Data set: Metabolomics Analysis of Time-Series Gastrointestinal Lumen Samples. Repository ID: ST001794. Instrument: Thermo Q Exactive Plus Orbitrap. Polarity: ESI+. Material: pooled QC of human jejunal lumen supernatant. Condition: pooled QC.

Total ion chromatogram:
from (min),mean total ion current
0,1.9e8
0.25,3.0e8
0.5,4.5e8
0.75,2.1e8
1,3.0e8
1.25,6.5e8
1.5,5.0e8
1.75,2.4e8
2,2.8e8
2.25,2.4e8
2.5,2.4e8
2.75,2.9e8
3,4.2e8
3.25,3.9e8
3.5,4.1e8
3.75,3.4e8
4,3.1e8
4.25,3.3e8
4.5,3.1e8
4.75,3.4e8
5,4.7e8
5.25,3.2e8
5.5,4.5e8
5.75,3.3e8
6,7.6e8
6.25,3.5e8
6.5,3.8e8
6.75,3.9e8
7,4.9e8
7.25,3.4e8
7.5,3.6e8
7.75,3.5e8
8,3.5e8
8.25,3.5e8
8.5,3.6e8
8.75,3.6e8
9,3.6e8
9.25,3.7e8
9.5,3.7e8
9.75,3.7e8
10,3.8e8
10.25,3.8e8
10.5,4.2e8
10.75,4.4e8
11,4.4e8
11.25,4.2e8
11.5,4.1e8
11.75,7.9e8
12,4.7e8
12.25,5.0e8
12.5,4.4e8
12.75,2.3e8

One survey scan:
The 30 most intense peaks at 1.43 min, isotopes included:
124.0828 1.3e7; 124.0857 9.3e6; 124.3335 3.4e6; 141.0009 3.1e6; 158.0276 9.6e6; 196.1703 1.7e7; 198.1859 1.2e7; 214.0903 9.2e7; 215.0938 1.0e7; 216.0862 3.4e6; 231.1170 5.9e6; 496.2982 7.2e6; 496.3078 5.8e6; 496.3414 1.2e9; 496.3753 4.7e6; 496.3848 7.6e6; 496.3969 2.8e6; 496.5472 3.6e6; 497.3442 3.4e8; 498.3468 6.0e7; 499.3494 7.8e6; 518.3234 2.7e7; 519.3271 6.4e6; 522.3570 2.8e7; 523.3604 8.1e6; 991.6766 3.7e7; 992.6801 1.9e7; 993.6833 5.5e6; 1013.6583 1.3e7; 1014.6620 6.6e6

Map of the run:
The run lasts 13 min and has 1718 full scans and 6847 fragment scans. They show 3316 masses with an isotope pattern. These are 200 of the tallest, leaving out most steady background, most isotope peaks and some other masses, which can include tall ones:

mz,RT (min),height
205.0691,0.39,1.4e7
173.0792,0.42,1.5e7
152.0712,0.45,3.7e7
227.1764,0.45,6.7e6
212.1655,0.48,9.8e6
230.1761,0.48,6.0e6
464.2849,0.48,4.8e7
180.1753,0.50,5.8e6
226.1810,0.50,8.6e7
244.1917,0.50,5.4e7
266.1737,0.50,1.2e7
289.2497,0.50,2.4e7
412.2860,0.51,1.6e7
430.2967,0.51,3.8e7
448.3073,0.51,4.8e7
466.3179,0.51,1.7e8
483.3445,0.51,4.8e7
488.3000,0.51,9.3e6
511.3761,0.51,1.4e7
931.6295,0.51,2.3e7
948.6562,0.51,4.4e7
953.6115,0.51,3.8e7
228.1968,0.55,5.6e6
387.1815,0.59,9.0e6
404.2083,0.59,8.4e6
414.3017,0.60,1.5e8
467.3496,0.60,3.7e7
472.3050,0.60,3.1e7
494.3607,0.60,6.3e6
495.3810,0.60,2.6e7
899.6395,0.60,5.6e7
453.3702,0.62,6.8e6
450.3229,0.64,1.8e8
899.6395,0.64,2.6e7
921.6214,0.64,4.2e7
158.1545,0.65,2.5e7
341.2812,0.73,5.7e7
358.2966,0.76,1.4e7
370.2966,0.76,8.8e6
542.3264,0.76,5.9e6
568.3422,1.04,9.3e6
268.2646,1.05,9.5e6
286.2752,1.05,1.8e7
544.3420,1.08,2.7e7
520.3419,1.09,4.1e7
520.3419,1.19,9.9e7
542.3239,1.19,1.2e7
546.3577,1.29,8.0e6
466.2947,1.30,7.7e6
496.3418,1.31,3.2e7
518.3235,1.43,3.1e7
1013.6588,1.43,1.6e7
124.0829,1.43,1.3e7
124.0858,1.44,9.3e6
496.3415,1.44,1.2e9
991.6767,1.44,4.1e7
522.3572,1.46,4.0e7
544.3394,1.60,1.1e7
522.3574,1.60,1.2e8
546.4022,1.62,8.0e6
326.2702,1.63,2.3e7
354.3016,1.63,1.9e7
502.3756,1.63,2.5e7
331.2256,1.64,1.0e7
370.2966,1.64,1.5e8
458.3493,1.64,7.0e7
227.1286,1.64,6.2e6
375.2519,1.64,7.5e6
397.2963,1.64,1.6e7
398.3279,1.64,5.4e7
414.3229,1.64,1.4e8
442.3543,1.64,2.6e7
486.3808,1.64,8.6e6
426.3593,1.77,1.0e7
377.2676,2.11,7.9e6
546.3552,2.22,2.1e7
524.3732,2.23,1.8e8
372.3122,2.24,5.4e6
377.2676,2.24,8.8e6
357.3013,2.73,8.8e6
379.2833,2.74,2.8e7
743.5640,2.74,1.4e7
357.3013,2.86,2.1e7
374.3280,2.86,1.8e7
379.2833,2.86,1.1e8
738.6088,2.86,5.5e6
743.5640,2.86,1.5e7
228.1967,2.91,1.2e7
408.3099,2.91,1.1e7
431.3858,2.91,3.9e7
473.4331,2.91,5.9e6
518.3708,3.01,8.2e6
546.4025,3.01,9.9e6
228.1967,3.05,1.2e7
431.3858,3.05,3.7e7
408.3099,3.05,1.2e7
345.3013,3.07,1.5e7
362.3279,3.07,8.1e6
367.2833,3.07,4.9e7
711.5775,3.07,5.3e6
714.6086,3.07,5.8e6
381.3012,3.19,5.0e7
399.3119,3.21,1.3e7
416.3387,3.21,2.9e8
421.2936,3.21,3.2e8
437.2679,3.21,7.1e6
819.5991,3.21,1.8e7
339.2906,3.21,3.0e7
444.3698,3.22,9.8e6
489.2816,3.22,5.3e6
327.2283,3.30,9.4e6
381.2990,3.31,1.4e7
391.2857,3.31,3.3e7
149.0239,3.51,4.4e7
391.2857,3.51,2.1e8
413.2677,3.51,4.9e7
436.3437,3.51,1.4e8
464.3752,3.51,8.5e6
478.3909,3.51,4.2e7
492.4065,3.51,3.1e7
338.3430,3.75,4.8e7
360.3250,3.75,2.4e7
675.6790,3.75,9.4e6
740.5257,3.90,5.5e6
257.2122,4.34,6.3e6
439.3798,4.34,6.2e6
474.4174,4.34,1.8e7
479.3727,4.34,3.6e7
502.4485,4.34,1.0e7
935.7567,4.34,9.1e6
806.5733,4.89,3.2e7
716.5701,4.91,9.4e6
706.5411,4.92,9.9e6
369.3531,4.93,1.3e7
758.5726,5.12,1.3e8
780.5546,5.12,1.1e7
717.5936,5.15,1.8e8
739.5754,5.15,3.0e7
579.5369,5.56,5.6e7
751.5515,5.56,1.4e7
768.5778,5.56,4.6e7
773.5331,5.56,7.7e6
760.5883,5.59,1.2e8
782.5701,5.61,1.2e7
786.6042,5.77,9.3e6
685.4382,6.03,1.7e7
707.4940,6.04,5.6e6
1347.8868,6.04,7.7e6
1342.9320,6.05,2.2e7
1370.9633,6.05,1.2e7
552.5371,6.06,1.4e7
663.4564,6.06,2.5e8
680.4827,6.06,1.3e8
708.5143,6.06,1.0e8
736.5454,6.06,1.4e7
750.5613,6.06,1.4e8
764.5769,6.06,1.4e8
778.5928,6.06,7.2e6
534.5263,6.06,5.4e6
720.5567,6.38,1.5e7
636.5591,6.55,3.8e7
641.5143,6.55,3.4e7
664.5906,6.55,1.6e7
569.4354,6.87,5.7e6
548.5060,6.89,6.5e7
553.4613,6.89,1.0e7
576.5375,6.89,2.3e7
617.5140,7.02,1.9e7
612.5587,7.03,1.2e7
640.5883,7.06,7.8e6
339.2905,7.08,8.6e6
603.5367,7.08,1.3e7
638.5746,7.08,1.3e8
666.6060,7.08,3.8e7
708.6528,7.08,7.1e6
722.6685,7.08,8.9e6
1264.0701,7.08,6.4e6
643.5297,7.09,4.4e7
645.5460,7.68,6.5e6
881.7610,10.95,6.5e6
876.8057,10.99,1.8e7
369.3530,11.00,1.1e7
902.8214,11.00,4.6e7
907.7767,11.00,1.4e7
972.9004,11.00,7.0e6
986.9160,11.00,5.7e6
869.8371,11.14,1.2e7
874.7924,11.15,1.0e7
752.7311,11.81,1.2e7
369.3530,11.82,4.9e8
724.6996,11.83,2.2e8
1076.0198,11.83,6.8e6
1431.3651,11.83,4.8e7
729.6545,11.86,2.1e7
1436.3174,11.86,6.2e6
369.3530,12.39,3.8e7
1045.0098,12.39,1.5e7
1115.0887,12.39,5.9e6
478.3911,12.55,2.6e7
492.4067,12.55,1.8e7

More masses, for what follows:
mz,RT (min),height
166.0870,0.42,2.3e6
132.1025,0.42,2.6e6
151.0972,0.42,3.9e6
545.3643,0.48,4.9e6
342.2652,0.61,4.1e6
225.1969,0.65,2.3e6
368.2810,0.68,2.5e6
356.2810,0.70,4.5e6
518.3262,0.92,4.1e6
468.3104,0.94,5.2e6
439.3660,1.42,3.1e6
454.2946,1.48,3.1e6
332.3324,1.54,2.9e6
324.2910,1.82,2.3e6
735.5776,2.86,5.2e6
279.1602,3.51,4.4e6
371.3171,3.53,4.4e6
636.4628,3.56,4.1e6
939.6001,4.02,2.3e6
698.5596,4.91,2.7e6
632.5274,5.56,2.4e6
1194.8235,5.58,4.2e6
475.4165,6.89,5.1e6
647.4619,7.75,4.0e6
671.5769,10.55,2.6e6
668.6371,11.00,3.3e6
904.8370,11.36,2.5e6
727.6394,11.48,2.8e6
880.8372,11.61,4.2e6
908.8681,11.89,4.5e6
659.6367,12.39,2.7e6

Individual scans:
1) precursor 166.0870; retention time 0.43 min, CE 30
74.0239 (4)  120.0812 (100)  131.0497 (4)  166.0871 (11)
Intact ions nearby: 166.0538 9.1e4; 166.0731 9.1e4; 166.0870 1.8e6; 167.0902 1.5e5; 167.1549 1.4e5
C9H11NO2, seen as [M+H]+. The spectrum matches Phenylalanine, NC(Cc1ccccc1)C(=O)O (MSI level 2).
Peaks:
  120.0812: C8H10N+ (loss of CH2O2)
  131.0497: C9H7O+ (loss of H2O + NH3)
  166.0871: C9H12NO2+ (precursor)

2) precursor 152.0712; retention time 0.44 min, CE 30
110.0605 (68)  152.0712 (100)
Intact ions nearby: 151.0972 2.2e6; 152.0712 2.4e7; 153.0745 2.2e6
[M+H]+ of C8H9NO2: Acetaminophen, CC(=O)Nc1ccc(O)cc1.
Ranked candidates for C8H9NO2 [M+H]+:
  Acetaminophen, CC(=O)Nc1ccc(O)cc1 0.92
  other 0.08
Peaks:
  110.0605: C6H8NO+ (loss of C2H2O)
  152.0712: C8H10NO2+ (precursor)

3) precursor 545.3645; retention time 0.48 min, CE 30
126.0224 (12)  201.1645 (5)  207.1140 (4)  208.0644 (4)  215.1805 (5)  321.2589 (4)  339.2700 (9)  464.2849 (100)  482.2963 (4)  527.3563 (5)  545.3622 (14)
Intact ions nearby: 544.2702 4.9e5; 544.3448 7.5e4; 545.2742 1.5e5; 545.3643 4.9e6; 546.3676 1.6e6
Tentatively CCOC1CCC2(C)C(C1)CC(O)C1C2CCC2(C)C(C(C)CCC(=O)NCCS(=O)(=O)O)CCC12 or a related isomer (C28H49NO6S, [M+NH4]+). Likely class: Steroids and steroid derivatives.
Ranked candidates for C28H49NO6S [M+NH4]+:
  CCOC1CCC2(C)C(C1)CC(O)C1C2CCC2(C)C(C(C)CCC(=O)NCCS(=O)(=O)O)CCC12 0.38
  CCOC1CC2CC(O)CCC2(C)C2CCC3(C)C(C(C)CCC(=O)NCCS(=O)(=O)O)CCC3C12 0.25
  COC1CCC2(C)C(C1)CC(OC)C1C2CCC2(C)C(C(C)CCC(=O)NCCS(=O)(=O)O)CCC12 0.08
  other 0.29
Peaks:
  126.0224: C2H8NO3S+
  201.1645: C15H21+
  208.0644: C7H14NO4S+
  215.1805: C16H23+
  464.2849: C26H42NO4S+
  545.3622: C28H53N2O6S+ (precursor)

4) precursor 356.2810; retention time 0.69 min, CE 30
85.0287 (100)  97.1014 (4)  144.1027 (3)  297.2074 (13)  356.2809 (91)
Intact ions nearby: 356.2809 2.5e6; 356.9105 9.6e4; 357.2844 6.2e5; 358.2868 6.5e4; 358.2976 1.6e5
[M+H]+ of CAR 13:1, C20H37NO4 (rule-based lipid annotation).
Peaks:
  85.0287: C4H5O2+
  97.1014: C7H13+
  297.2074: C17H29O4+ (loss of C3H9N)
  356.2809: C20H38NO4+ (precursor)

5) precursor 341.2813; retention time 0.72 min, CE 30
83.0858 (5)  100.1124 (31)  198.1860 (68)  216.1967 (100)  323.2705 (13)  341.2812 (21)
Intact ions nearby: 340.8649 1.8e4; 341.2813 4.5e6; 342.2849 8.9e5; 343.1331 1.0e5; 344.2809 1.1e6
Putatively CUDA (internal standard) (C19H36N2O3, [M+H]+): C(CCCCCCCCCN=C(O)NC1CCCCC1)CC(=O)O Branching and double-bond position are not determined by this spectrum.
Peaks:
  83.0858: C6H11+
  100.1124: C6H14N+
  198.1860: C12H24NO+
  216.1967: C12H26NO2+
  323.2705: C19H35N2O2+ (loss of H2O)
  341.2812: C19H37N2O3+ (precursor)

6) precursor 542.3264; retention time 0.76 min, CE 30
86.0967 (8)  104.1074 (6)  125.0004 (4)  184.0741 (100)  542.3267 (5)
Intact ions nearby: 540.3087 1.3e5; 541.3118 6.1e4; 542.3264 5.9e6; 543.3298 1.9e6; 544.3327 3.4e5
lysophosphatidylcholine; LPC 20:5; C28H48NO7P; [M+H]+.
Peaks:
  86.0967: C5H12N+
  104.1074: C5H14NO+
  184.0741: C5H15NO4P+
  542.3267: C28H49NO7P+ (precursor)

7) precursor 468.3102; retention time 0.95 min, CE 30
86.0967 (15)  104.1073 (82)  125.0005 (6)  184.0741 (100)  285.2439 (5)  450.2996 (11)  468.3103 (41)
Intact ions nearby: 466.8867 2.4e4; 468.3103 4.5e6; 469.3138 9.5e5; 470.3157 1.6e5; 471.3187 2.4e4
Fragments are those of a lysophosphatidylcholine. Mass fits LPC 14:0, C22H46NO7P, as [M+H]+.
Peaks:
  86.0967: C5H12N+
  104.1073: C5H14NO+
  125.0005: C2H6O4P+
  184.0741: C5H15NO4P+
  285.2439: C17H33O3+
  450.2996: C22H45NO6P+ (loss of H2O)
  468.3103: C22H47NO7P+ (precursor)

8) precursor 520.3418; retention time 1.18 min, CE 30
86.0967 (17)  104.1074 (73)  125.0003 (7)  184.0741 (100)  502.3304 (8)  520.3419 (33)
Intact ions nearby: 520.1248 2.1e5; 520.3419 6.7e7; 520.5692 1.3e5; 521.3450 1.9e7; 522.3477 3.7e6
Level 3: LPC 18:2 | C26H50NO7P | [M+H]+.
Peaks:
  86.0967: C5H12N+
  104.1074: C5H14NO+
  125.0003: C2H6O4P+
  184.0741: C5H15NO4P+
  502.3304: C26H49NO6P+ (loss of H2O)
  520.3419: C26H51NO7P+ (precursor)

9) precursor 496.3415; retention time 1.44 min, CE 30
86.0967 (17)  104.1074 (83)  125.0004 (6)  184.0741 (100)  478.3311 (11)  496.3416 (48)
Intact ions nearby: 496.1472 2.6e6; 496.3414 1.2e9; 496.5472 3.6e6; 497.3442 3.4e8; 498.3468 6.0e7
[M+H]+ of LPC 16:0, C24H50NO7P (rule-based lipid annotation).
Peaks:
  86.0967: C5H12N+
  104.1074: C5H14NO+
  125.0004: C2H6O4P+
  184.0741: C5H15NO4P+
  478.3311: C24H49NO6P+ (loss of H2O)
  496.3416: C24H51NO7P+ (precursor)

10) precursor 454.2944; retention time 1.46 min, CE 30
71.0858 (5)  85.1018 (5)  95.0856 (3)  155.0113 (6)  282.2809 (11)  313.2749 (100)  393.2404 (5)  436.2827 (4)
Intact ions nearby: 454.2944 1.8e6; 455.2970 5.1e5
LPE 16:0, C21H44NO7P, [M+H]+; lysophosphatidylethanolamine by its class-specific fragments.
Peaks:
  71.0858: C5H11+
  85.1018: C6H13+
  155.0113: C3H8O5P+
  282.2809: C18H36NO+
  313.2749: C19H37O3+
  393.2404: C19H38O6P+ (loss of C2H7NO)
  436.2827: C21H43NO6P+ (loss of H2O)

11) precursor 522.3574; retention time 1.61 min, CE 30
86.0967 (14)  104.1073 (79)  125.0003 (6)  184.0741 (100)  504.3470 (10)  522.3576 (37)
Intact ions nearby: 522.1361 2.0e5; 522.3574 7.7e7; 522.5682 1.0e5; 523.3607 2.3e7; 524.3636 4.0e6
Lipid: LPC 18:1 (C26H52NO7P, [M+H]+).
Peaks:
  86.0967: C5H12N+
  104.1073: C5H14NO+
  125.0003: C2H6O4P+
  184.0741: C5H15NO4P+
  504.3470: C26H51NO6P+ (loss of H2O)
  522.3576: C26H53NO7P+ (precursor)

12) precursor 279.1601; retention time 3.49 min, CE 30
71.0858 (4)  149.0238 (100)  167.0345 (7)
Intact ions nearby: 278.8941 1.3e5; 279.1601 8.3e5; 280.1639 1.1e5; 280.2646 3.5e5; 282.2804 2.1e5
[M+H]+ of C16H22O4; best candidate, uncertain: MEHP, CCCCC(CC)COC(=O)c1ccccc1C(=O)O.
Ranked candidates for C16H22O4 [M+H]+:
  MEHP, CCCCC(CC)COC(=O)c1ccccc1C(=O)O 0.66
  Octyl hydrogen phthalate, CCCCCCCCOC(=O)c1ccccc1C(=O)O 0.04
  other 0.30
Peaks:
  71.0858: C5H11+
  149.0238: C8H5O3+
  167.0345: C8H7O4+

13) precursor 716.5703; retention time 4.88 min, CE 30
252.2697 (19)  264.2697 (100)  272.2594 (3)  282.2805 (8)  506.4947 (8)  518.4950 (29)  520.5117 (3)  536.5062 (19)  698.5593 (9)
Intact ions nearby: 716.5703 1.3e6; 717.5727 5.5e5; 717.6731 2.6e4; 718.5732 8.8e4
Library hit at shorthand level: HexCer 34:1;O3 | C40H77NO9 | [M+H]+.
Peaks:
  252.2697: C17H34N+
  264.2697: C18H34N+
  272.2594: C16H34NO2+
  282.2805: C18H36NO+
  506.4947: C33H64NO2+
  520.5117: C34H66NO2+
  536.5062: C34H66NO3+
  698.5593: C40H76NO8+ (loss of H2O)

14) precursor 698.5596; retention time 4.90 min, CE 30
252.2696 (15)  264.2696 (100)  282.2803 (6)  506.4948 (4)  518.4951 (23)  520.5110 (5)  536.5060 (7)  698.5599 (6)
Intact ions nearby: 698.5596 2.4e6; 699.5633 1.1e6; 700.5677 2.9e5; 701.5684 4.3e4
Appears at about the same time as scan 13, and together they fit one molecule, C40H77NO9, as [M+H]+ there and [M+H-H2O]+ here. Without that clue: HexCer 18:1;O2/16:1, C40H75NO8, [M+H]+; hexosylceramide by its class-specific fragments.
Peaks:
  252.2696: C17H34N+
  264.2696: C18H34N+
  282.2803: C18H36NO+
  518.4951: C34H64NO2+
  520.5110: C34H66NO2+
  536.5060: C34H66NO3+
  698.5599: C40H76NO8+ (precursor)

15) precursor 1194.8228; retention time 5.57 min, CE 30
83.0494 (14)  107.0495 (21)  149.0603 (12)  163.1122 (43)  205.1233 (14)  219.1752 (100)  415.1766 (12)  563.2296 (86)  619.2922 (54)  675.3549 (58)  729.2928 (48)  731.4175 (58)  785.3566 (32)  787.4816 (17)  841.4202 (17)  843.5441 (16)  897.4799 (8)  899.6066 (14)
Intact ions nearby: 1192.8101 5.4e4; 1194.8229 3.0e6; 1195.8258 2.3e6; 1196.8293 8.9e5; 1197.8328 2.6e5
Likely Antioxidant 1010, CC(C)(C)c1cc(CCC(=O)OCC(COC(=O)CCc2cc(C(C)(C)C)c(O)c(C(C)(C)C)c2)(COC(=O)CCc2cc(C(C)(C)C)c(O)c(C(C)(C)C)c2)COC(=O)CCc2cc(C(C)(C)C)c(O)c(C(C)(C)C)c2)cc(C(C)(C)C)c1O (C73H108O12, [M+NH4]+).
Ranked candidates for C73H108O12 [M+NH4]+:
  Antioxidant 1010, CC(C)(C)c1cc(CCC(=O)OCC(COC(=O)CCc2cc(C(C)(C)C)c(O)c(C(C)(C)C)c2)(COC(=O)CCc2cc(C(C)(C)C)c(O)c(C(C)(C)C)c2)COC(=O)CCc2cc(C(C)(C)C)c(O)c(C(C)(C)C)c2)cc(C(C)(C)C)c1O 0.85
  other 0.15
Peaks:
  83.0494: C5H7O+
  107.0495: C7H7O+ hydroxybenzyl
  149.0603: C9H9O2+
  163.1122: C11H15O+
  205.1233: C13H17O2+
  219.1752: C15H23O+
  415.1766: C23H27O7+
  675.3549: C40H51O9+
  729.2928: C41H45O12+
  731.4175: C44H59O9+
  785.3566: C45H53O12+
  787.4816: C48H67O9+
  841.4202: C49H61O12+
  843.5441: C52H75O9+
  897.4799: C53H69O12+
  899.6066: C56H83O9+

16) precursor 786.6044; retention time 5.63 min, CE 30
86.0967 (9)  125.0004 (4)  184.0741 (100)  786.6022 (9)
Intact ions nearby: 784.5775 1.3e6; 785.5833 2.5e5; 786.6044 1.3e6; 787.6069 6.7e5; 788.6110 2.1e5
phosphatidylcholine; PC 36:2; C44H84NO8P; [M+H]+. Only the total of carbons and double bonds is known.
Peaks:
  86.0967: C5H12N+
  125.0004: C2H6O4P+
  184.0741: C5H15NO4P+
  786.6022: C44H85NO8P+ (precursor)

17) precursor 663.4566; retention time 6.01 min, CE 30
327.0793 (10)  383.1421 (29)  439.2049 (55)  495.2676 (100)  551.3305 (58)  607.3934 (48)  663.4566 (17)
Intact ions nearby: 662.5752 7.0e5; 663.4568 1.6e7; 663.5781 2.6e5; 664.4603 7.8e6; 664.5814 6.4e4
Tris(2,4-di-tert-butylphenyl)phosphate, C42H63O4P, [M+H]+, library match (level 2). SMILES CC(C)(C)c1ccc(OP(=O)(Oc2ccc(C(C)(C)C)cc2C(C)(C)C)Oc2ccc(C(C)(C)C)cc2C(C)(C)C)c(C(C)(C)C)c1.
Peaks:
  383.1421: C22H24O4P+
  439.2049: C26H32O4P+
  495.2676: C30H40O4P+
  551.3305: C34H48O4P+
  607.3934: C38H56O4P+ (loss of C4H8)
  663.4566: C42H64O4P+ (precursor)

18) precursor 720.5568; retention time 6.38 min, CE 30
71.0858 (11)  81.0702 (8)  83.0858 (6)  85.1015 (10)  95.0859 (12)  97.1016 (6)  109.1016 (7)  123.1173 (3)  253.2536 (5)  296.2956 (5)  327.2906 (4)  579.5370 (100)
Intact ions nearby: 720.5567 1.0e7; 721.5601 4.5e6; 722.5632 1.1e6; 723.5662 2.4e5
phosphatidylethanolamine; PE 34:0; C39H78NO8P; [M+H]+.
Peaks:
  71.0858: C5H11+
  81.0702: C6H9+
  83.0858: C6H11+
  85.1015: C6H13+
  95.0859: C7H11+
  97.1016: C7H13+
  109.1016: C8H13+
  253.2536: C17H33O+
  296.2956: C19H38NO+
  579.5370: C37H71O4+

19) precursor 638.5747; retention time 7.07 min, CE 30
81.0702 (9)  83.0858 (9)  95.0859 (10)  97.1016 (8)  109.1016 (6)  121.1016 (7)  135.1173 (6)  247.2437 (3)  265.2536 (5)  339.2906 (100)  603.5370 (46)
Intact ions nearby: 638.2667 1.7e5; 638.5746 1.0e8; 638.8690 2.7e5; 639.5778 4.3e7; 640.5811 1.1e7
Lipid: DG 18:1_18:1 (C39H72O5, [M+NH4]+).
Peaks:
  81.0702: C6H9+
  83.0858: C6H11+
  95.0859: C7H11+
  97.1016: C7H13+
  109.1016: C8H13+
  121.1016: C9H13+
  135.1173: C10H15+
  265.2536: C18H33O+
  339.2906: C21H39O3+
  603.5370: C39H71O4+ (loss of H2O + NH3)

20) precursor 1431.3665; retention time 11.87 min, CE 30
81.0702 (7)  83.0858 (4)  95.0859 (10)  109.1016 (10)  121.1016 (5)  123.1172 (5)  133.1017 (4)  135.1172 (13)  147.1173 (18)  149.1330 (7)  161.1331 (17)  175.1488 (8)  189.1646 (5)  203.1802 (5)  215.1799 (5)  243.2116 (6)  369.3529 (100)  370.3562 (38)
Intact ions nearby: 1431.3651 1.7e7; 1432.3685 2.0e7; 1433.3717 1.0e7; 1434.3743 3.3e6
A weak lead: CE 22:1, C49H86O2, [2M+NH4]+. This ion alone may not settle the call.
Peaks:
  81.0702: C6H9+
  83.0858: C6H11+
  95.0859: C7H11+
  109.1016: C8H13+
  121.1016: C9H13+
  123.1172: C9H15+
  133.1017: C10H13+
  135.1172: C10H15+
  147.1173: C11H15+
  149.1330: C11H17+
  161.1331: C12H17+
  175.1488: C13H19+
  189.1646: C14H21+
  203.1802: C15H23+
  215.1799: C16H23+
  243.2116: C18H27+
  369.3529: C27H45+

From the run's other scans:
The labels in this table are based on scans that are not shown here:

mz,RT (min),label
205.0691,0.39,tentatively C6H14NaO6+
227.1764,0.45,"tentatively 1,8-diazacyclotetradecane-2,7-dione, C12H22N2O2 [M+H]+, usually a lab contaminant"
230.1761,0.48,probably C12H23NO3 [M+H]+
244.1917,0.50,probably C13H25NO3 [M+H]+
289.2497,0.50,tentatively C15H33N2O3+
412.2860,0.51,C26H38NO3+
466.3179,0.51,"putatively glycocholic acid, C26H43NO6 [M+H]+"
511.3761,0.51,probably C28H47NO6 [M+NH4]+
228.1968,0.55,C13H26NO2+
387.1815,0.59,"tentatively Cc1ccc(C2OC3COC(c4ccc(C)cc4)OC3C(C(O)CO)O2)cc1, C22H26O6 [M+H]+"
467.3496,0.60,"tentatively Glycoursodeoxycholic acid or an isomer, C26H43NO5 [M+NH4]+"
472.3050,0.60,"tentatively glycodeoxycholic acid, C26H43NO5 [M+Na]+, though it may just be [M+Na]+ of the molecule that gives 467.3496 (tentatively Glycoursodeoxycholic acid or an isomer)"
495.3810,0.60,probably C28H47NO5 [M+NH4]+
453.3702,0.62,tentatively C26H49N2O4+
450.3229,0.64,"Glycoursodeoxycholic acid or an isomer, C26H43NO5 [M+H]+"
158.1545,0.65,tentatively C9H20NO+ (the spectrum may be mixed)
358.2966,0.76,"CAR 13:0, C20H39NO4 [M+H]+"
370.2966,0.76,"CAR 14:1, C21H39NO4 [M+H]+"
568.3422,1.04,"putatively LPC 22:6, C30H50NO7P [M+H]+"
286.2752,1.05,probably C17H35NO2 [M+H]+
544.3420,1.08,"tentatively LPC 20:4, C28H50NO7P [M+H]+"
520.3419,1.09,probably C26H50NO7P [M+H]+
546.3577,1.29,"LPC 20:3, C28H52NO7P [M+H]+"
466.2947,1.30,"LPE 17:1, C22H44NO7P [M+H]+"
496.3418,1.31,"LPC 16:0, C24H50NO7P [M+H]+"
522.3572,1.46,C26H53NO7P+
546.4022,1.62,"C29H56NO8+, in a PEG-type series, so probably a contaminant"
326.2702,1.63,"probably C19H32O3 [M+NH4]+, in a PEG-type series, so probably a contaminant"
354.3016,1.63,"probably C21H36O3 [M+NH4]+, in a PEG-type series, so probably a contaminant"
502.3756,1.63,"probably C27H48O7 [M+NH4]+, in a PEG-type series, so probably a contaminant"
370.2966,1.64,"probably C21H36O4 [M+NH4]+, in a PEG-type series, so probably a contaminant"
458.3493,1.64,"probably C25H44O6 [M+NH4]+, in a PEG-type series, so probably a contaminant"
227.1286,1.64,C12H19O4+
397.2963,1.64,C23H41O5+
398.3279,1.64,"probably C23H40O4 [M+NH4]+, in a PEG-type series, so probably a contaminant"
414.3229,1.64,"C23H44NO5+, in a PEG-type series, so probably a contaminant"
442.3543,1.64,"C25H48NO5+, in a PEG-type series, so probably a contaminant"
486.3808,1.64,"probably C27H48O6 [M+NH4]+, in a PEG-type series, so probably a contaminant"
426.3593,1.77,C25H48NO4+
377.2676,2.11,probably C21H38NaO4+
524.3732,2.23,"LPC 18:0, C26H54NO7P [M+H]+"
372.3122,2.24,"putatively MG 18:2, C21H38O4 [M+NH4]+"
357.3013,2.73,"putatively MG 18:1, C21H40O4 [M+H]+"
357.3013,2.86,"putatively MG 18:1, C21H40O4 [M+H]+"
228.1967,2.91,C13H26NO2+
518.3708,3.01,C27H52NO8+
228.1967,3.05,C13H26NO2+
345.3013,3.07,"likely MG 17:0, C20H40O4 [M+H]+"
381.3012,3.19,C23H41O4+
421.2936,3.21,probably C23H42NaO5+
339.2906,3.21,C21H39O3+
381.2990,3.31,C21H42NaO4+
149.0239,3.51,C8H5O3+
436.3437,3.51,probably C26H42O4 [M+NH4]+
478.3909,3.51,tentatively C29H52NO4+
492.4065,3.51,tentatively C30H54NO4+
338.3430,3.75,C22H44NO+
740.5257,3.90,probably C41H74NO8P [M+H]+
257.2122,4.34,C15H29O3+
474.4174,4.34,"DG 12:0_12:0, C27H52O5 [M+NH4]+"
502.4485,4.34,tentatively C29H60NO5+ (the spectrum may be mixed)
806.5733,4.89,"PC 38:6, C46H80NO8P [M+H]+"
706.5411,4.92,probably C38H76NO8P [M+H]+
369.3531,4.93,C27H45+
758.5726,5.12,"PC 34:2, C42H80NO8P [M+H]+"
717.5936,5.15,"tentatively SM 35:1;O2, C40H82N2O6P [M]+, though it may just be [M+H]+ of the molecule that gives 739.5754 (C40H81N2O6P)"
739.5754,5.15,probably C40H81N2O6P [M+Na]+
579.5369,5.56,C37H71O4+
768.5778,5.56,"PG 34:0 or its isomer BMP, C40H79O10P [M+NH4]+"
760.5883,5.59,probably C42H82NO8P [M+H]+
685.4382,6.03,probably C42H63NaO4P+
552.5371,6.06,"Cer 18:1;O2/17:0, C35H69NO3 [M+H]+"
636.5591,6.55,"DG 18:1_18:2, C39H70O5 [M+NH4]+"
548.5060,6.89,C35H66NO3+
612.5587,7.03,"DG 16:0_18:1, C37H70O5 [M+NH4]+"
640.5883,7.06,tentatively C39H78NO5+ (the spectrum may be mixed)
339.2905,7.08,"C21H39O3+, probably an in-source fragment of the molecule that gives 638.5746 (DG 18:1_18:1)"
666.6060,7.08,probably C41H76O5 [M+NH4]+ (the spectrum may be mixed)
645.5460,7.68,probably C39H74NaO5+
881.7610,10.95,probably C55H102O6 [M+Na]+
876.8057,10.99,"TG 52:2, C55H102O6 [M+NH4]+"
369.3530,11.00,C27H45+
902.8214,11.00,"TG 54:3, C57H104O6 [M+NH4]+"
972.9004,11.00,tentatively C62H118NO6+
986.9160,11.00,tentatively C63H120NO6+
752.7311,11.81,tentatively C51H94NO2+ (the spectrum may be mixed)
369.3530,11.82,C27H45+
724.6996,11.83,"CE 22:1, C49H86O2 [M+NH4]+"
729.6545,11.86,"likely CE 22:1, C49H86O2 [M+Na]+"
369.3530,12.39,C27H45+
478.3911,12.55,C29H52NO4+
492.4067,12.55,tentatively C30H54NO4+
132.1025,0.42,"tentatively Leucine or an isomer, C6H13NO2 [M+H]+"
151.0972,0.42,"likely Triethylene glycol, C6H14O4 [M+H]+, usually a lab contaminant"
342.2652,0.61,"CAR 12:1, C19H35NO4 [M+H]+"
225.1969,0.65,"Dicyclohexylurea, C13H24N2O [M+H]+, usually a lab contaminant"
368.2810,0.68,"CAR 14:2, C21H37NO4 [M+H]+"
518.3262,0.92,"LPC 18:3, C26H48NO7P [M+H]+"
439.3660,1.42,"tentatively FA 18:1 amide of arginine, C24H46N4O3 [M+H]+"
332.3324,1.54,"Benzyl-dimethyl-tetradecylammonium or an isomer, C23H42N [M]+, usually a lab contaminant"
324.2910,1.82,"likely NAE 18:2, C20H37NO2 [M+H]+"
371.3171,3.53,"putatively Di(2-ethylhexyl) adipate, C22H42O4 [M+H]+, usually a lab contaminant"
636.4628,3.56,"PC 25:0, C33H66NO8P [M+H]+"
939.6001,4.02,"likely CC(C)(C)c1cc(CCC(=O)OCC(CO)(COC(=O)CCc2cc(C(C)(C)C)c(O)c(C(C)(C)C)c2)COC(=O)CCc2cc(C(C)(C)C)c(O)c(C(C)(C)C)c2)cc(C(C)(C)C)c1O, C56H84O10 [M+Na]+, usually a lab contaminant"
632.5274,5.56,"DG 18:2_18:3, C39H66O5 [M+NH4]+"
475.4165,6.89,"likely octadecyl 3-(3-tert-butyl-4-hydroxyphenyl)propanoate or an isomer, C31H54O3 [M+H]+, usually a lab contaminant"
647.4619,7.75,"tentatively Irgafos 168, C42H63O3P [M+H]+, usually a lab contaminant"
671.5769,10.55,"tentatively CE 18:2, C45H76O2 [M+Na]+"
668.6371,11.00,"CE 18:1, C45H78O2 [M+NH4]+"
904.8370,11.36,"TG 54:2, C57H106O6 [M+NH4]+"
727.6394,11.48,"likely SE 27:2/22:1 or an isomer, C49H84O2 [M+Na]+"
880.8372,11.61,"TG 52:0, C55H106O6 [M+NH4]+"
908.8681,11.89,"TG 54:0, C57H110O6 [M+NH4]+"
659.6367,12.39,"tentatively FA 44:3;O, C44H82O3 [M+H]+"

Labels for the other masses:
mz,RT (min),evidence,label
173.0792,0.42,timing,"probably [M+Na]+ of the molecule that gives 151.0972 (likely Triethylene glycol), usually a lab contaminant"
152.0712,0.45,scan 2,"Acetaminophen, C8H9NO2 [M+H]+"
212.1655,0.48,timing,probably [M+H-H2O]+ of the molecule that gives 230.1761 (C12H23NO3)
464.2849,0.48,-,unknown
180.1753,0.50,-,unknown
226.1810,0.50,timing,probably [M+H-H2O]+ of the molecule that gives 244.1917 (C13H25NO3)
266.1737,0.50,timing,probably [M+Na]+ of the molecule that gives 244.1917 (C13H25NO3)
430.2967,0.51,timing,probably [M+H-2H2O]+ of the molecule that gives 466.3179 (putatively glycocholic acid)
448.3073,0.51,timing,probably [M+H-H2O]+ of the molecule that gives 466.3179 (putatively glycocholic acid)
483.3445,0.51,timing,probably [M+NH4]+ of the molecule that gives 466.3179 (putatively glycocholic acid)
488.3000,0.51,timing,probably [M+Na]+ of the molecule that gives 466.3179 (putatively glycocholic acid)
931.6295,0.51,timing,probably [2M+H]+ of the molecule that gives 466.3179 (putatively glycocholic acid)
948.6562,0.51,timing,probably [2M+NH4]+ of the molecule that gives 466.3179 (putatively glycocholic acid)
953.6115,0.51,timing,probably [2M+Na]+ of the molecule that gives 466.3179 (putatively glycocholic acid)
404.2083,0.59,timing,probably [M+NH4]+ of the molecule that gives 387.1815 (C22H26O6)
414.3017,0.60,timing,probably [M+H-2H2O]+ of the molecule that gives 467.3496 (tentatively Glycoursodeoxycholic acid or an isomer)
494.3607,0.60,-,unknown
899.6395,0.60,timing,probably [2M+H]+ of the molecule that gives 467.3496 (tentatively Glycoursodeoxycholic acid or an isomer)
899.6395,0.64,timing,probably [2M+H]+ of the molecule that gives 450.3229 (Glycoursodeoxycholic acid or an isomer)
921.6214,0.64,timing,probably [2M+Na]+ of the molecule that gives 450.3229 (Glycoursodeoxycholic acid or an isomer)
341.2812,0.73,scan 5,"putatively CUDA (internal standard) or an isomer, C19H36N2O3 [M+H]+, often an added standard"
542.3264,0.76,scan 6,"LPC 20:5, C28H48NO7P [M+H]+"
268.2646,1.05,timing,probably [M+H-H2O]+ of the molecule that gives 286.2752 (C17H35NO2)
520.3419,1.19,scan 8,"LPC 18:2, C26H50NO7P [M+H]+"
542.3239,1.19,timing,probably [M+Na]+ of the molecule that gives 520.3419 (LPC 18:2)
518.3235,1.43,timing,probably [M+Na]+ of the molecule that gives 496.3415 (LPC 16:0)
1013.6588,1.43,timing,probably [2M+Na]+ of the molecule that gives 496.3415 (LPC 16:0)
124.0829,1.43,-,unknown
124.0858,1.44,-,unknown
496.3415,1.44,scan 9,"LPC 16:0, C24H50NO7P [M+H]+"
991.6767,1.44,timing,probably [2M+H]+ of the molecule that gives 496.3415 (LPC 16:0)
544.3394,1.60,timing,probably [M+Na]+ of the molecule that gives 522.3574 (LPC 18:1)
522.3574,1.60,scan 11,"LPC 18:1, C26H52NO7P [M+H]+"
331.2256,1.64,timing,"probably [M+Na]+ of the molecule that gives 326.2702 (C19H32O3), in a PEG-type series, so probably a contaminant"
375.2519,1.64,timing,"probably [M+Na]+ of the molecule that gives 370.2966 (C21H36O4), in a PEG-type series, so probably a contaminant"
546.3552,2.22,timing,probably [M+Na]+ of the molecule that gives 524.3732 (LPC 18:0)
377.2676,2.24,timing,probably [M+Na]+ of the molecule that gives 372.3122 (putatively MG 18:2)
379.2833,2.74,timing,probably [M+Na]+ of the molecule that gives 357.3013 (putatively MG 18:1)
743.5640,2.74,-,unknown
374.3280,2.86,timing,probably [M+NH4]+ of the molecule that gives 357.3013 (putatively MG 18:1)
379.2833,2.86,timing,probably [M+Na]+ of the molecule that gives 357.3013 (putatively MG 18:1)
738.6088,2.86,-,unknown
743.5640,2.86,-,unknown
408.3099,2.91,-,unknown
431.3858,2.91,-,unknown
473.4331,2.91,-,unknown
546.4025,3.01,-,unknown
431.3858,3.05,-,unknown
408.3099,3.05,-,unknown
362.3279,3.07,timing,probably [M+NH4]+ of the molecule that gives 345.3013 (likely MG 17:0)
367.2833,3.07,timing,probably [M+Na]+ of the molecule that gives 345.3013 (likely MG 17:0)
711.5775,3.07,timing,probably [2M+Na]+ of the molecule that gives 345.3013 (likely MG 17:0)
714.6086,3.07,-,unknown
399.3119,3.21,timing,probably [M+H]+ of the molecule that gives 421.2936 (C23H42O5)
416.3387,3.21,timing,probably [M+NH4]+ of the molecule that gives 421.2936 (C23H42O5)
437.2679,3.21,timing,probably [M+K]+ of the molecule that gives 421.2936 (C23H42O5)
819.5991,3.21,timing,probably [2M+Na]+ of the molecule that gives 421.2936 (C23H42O5)
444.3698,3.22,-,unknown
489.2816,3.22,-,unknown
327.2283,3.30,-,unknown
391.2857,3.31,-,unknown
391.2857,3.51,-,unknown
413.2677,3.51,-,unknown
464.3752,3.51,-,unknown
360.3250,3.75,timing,probably [M+Na]+ of the molecule that gives 338.3430 (C22H43NO)
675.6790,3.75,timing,probably [2M+H]+ of the molecule that gives 338.3430 (C22H43NO)
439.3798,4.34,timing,probably [M+H-H2O]+ of the molecule that gives 474.4174 (DG 12:0_12:0)
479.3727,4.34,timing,probably [M+Na]+ of the molecule that gives 474.4174 (DG 12:0_12:0)
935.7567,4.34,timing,probably [2M+Na]+ of the molecule that gives 474.4174 (DG 12:0_12:0)
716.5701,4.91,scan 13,"putatively HexCer 34:1;O3, C40H77NO9 [M+H]+"
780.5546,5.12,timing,probably [M+Na]+ of the molecule that gives 758.5726 (PC 34:2)
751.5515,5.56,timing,probably [M+H]+ of the molecule that gives 768.5778 (PG 34:0 or its isomer BMP)
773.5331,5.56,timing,probably [M+Na]+ of the molecule that gives 768.5778 (PG 34:0 or its isomer BMP)
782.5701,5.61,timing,probably [M+Na]+ of the molecule that gives 760.5883 (C42H82NO8P)
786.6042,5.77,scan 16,"PC 36:2, C44H84NO8P [M+H]+"
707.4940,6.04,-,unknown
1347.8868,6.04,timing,"probably [2M+Na]+ of the molecule that gives 663.4564 (putatively Tris(2,4-di-tert-butylphenyl)phosphate), usually a lab contaminant"
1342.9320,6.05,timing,"probably [2M+NH4]+ of the molecule that gives 663.4564 (putatively Tris(2,4-di-tert-butylphenyl)phosphate), usually a lab contaminant"
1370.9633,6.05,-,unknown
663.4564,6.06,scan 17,"putatively Tris(2,4-di-tert-butylphenyl)phosphate, C42H63O4P [M+H]+, usually a lab contaminant"
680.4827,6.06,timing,"probably [M+NH4]+ of the molecule that gives 663.4564 (putatively Tris(2,4-di-tert-butylphenyl)phosphate), usually a lab contaminant"
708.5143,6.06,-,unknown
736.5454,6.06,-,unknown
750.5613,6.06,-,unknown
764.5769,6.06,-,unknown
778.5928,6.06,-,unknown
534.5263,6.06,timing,probably [M+H-H2O]+ of the molecule that gives 552.5371 (Cer 18:1;O2/17:0)
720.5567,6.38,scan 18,"PE 34:0, C39H78NO8P [M+H]+"
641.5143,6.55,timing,probably [M+Na]+ of the molecule that gives 636.5591 (DG 18:1_18:2)
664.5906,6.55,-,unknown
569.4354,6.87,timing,probably [M+K]+ of the molecule that gives 548.5060 (C35H62O3)
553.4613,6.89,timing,probably [M+Na]+ of the molecule that gives 548.5060 (C35H62O3)
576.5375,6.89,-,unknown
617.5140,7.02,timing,probably [M+Na]+ of the molecule that gives 612.5587 (DG 16:0_18:1)
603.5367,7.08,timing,probably [M+H-H2O]+ of the molecule that gives 638.5746 (DG 18:1_18:1)
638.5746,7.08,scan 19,"DG 18:1_18:1, C39H72O5 [M+NH4]+"
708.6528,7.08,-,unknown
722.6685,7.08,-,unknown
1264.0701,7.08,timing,probably [2M+Na]+ of the molecule that gives 638.5746 (DG 18:1_18:1)
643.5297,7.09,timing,probably [M+Na]+ of the molecule that gives 638.5746 (DG 18:1_18:1)
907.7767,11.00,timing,probably [M+Na]+ of the molecule that gives 902.8214 (TG 54:3)
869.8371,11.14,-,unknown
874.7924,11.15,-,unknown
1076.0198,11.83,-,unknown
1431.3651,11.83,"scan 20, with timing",probably [2M+NH4]+ of the molecule that gives 724.6996 (CE 22:1)
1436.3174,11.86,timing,probably [2M+Na]+ of the molecule that gives 729.6545 (likely CE 22:1)
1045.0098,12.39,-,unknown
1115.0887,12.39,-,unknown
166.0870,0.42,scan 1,"putatively Phenylalanine, C9H11NO2 [M+H]+"
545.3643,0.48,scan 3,"tentatively CCOC1CCC2(C)C(C1)CC(O)C1C2CCC2(C)C(C(C)CCC(=O)NCCS(=O)(=O)O)CCC12 or an isomer, C28H49NO6S [M+NH4]+"
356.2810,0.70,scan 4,"CAR 13:1, C20H37NO4 [M+H]+"
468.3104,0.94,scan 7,"LPC 14:0, C22H46NO7P [M+H]+"
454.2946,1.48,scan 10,"LPE 16:0, C21H44NO7P [M+H]+"
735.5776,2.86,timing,probably [2M+Na]+ of the molecule that gives 357.3013 (putatively MG 18:1)
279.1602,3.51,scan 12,"tentatively MEHP, C16H22O4 [M+H]+, usually a lab contaminant"
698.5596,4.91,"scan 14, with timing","HexCer 18:1;O2/16:1, C40H75NO8 [M+H]+, though it may just be [M+H-H2O]+ of the molecule that gives 716.5701 (putatively HexCer 34:1;O3)"
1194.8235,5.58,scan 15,"likely Antioxidant 1010, C73H108O12 [M+NH4]+, usually a lab contaminant"

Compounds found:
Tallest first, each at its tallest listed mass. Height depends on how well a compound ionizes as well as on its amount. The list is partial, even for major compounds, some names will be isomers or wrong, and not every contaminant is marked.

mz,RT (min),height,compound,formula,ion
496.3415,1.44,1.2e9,LPC 16:0,C24H50NO7P,[M+H]+
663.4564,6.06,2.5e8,"putatively Tris(2,4-di-tert-butylphenyl)phosphate, usually a lab contaminant",C42H63O4P,[M+H]+
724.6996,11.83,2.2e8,CE 22:1,C49H86O2,[M+NH4]+
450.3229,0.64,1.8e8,Glycoursodeoxycholic acid or an isomer,C26H43NO5,[M+H]+
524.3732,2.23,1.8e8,LPC 18:0,C26H54NO7P,[M+H]+
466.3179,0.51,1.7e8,putatively glycocholic acid,C26H43NO6,[M+H]+
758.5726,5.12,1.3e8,PC 34:2,C42H80NO8P,[M+H]+
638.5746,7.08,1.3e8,DG 18:1_18:1,C39H72O5,[M+NH4]+
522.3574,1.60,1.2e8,LPC 18:1,C26H52NO7P,[M+H]+
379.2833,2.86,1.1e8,putatively MG 18:1,C21H40O4,probably [M+Na]+
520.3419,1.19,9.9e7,LPC 18:2,C26H50NO7P,[M+H]+
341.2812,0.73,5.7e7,"putatively CUDA (internal standard) or an isomer, often an added standard",C19H36N2O3,[M+H]+
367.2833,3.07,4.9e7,likely MG 17:0,C20H40O4,probably [M+Na]+
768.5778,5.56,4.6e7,PG 34:0 or its isomer BMP,C40H79O10P,[M+NH4]+
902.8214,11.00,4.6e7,TG 54:3,C57H104O6,[M+NH4]+
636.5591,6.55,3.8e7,DG 18:1_18:2,C39H70O5,[M+NH4]+
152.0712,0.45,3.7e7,Acetaminophen,C8H9NO2,[M+H]+
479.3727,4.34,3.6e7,DG 12:0_12:0,C27H52O5,probably [M+Na]+
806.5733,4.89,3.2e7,PC 38:6,C46H80NO8P,[M+H]+
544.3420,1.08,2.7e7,tentatively LPC 20:4,C28H50NO7P,[M+H]+
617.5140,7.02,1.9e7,DG 16:0_18:1,C37H70O5,probably [M+Na]+
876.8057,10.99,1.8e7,TG 52:2,C55H102O6,[M+NH4]+
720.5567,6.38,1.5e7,PE 34:0,C39H78NO8P,[M+H]+
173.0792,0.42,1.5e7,"likely Triethylene glycol, usually a lab contaminant",C6H14O4,probably [M+Na]+
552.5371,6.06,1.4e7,Cer 18:1;O2/17:0,C35H69NO3,[M+H]+
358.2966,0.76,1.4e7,CAR 13:0,C20H39NO4,[M+H]+
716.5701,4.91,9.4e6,putatively HexCer 34:1;O3,C40H77NO9,[M+H]+
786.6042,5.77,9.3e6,PC 36:2,C44H84NO8P,[M+H]+
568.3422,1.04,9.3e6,putatively LPC 22:6,C30H50NO7P,[M+H]+
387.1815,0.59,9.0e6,tentatively Cc1ccc(C2OC3COC(c4ccc(C)cc4)OC3C(C(O)CO)O2)cc1,C22H26O6,[M+H]+
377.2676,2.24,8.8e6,putatively MG 18:2,C21H38O4,probably [M+Na]+
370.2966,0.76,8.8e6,CAR 14:1,C21H39NO4,[M+H]+
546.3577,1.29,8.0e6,LPC 20:3,C28H52NO7P,[M+H]+
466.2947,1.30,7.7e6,LPE 17:1,C22H44NO7P,[M+H]+
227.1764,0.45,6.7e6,"tentatively 1,8-diazacyclotetradecane-2,7-dione, usually a lab contaminant",C12H22N2O2,[M+H]+
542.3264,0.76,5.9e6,LPC 20:5,C28H48NO7P,[M+H]+
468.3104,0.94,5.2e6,LPC 14:0,C22H46NO7P,[M+H]+
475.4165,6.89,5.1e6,"likely octadecyl 3-(3-tert-butyl-4-hydroxyphenyl)propanoate or an isomer, usually a lab contaminant",C31H54O3,[M+H]+
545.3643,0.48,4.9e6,tentatively CCOC1CCC2(C)C(C1)CC(O)C1C2CCC2(C)C(C(C)CCC(=O)NCCS(=O)(=O)O)CCC12 or an isomer,C28H49NO6S,[M+NH4]+
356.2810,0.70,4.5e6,CAR 13:1,C20H37NO4,[M+H]+
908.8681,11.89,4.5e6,TG 54:0,C57H110O6,[M+NH4]+
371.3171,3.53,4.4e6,"putatively Di(2-ethylhexyl) adipate, usually a lab contaminant",C22H42O4,[M+H]+
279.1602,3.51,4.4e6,"tentatively MEHP, usually a lab contaminant",C16H22O4,[M+H]+
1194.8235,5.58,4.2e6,"likely Antioxidant 1010, usually a lab contaminant",C73H108O12,[M+NH4]+
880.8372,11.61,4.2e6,TG 52:0,C55H106O6,[M+NH4]+
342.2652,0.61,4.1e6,CAR 12:1,C19H35NO4,[M+H]+
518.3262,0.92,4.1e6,LPC 18:3,C26H48NO7P,[M+H]+
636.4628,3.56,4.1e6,PC 25:0,C33H66NO8P,[M+H]+
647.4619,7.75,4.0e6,"tentatively Irgafos 168, usually a lab contaminant",C42H63O3P,[M+H]+
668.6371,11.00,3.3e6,CE 18:1,C45H78O2,[M+NH4]+
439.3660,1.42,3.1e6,tentatively FA 18:1 amide of arginine,C24H46N4O3,[M+H]+
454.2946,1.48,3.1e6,LPE 16:0,C21H44NO7P,[M+H]+
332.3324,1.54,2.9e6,"Benzyl-dimethyl-tetradecylammonium or an isomer, usually a lab contaminant",C23H42N,[M]+
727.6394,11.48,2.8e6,likely SE 27:2/22:1 or an isomer,C49H84O2,[M+Na]+
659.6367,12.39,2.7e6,tentatively FA 44:3;O,C44H82O3,[M+H]+
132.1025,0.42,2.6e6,tentatively Leucine or an isomer,C6H13NO2,[M+H]+
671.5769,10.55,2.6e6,tentatively CE 18:2,C45H76O2,[M+Na]+
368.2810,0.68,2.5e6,CAR 14:2,C21H37NO4,[M+H]+
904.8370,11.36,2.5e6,TG 54:2,C57H106O6,[M+NH4]+
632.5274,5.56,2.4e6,DG 18:2_18:3,C39H66O5,[M+NH4]+
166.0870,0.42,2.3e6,putatively Phenylalanine,C9H11NO2,[M+H]+
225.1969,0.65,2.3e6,"Dicyclohexylurea, usually a lab contaminant",C13H24N2O,[M+H]+
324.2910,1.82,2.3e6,likely NAE 18:2,C20H37NO2,[M+H]+
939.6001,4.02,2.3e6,"likely CC(C)(C)c1cc(CCC(=O)OCC(CO)(COC(=O)CCc2cc(C(C)(C)C)c(O)c(C(C)(C)C)c2)COC(=O)CCc2cc(C(C)(C)C)c(O)c(C(C)(C)C)c2)cc(C(C)(C)C)c1O, usually a lab contaminant",C56H84O10,[M+Na]+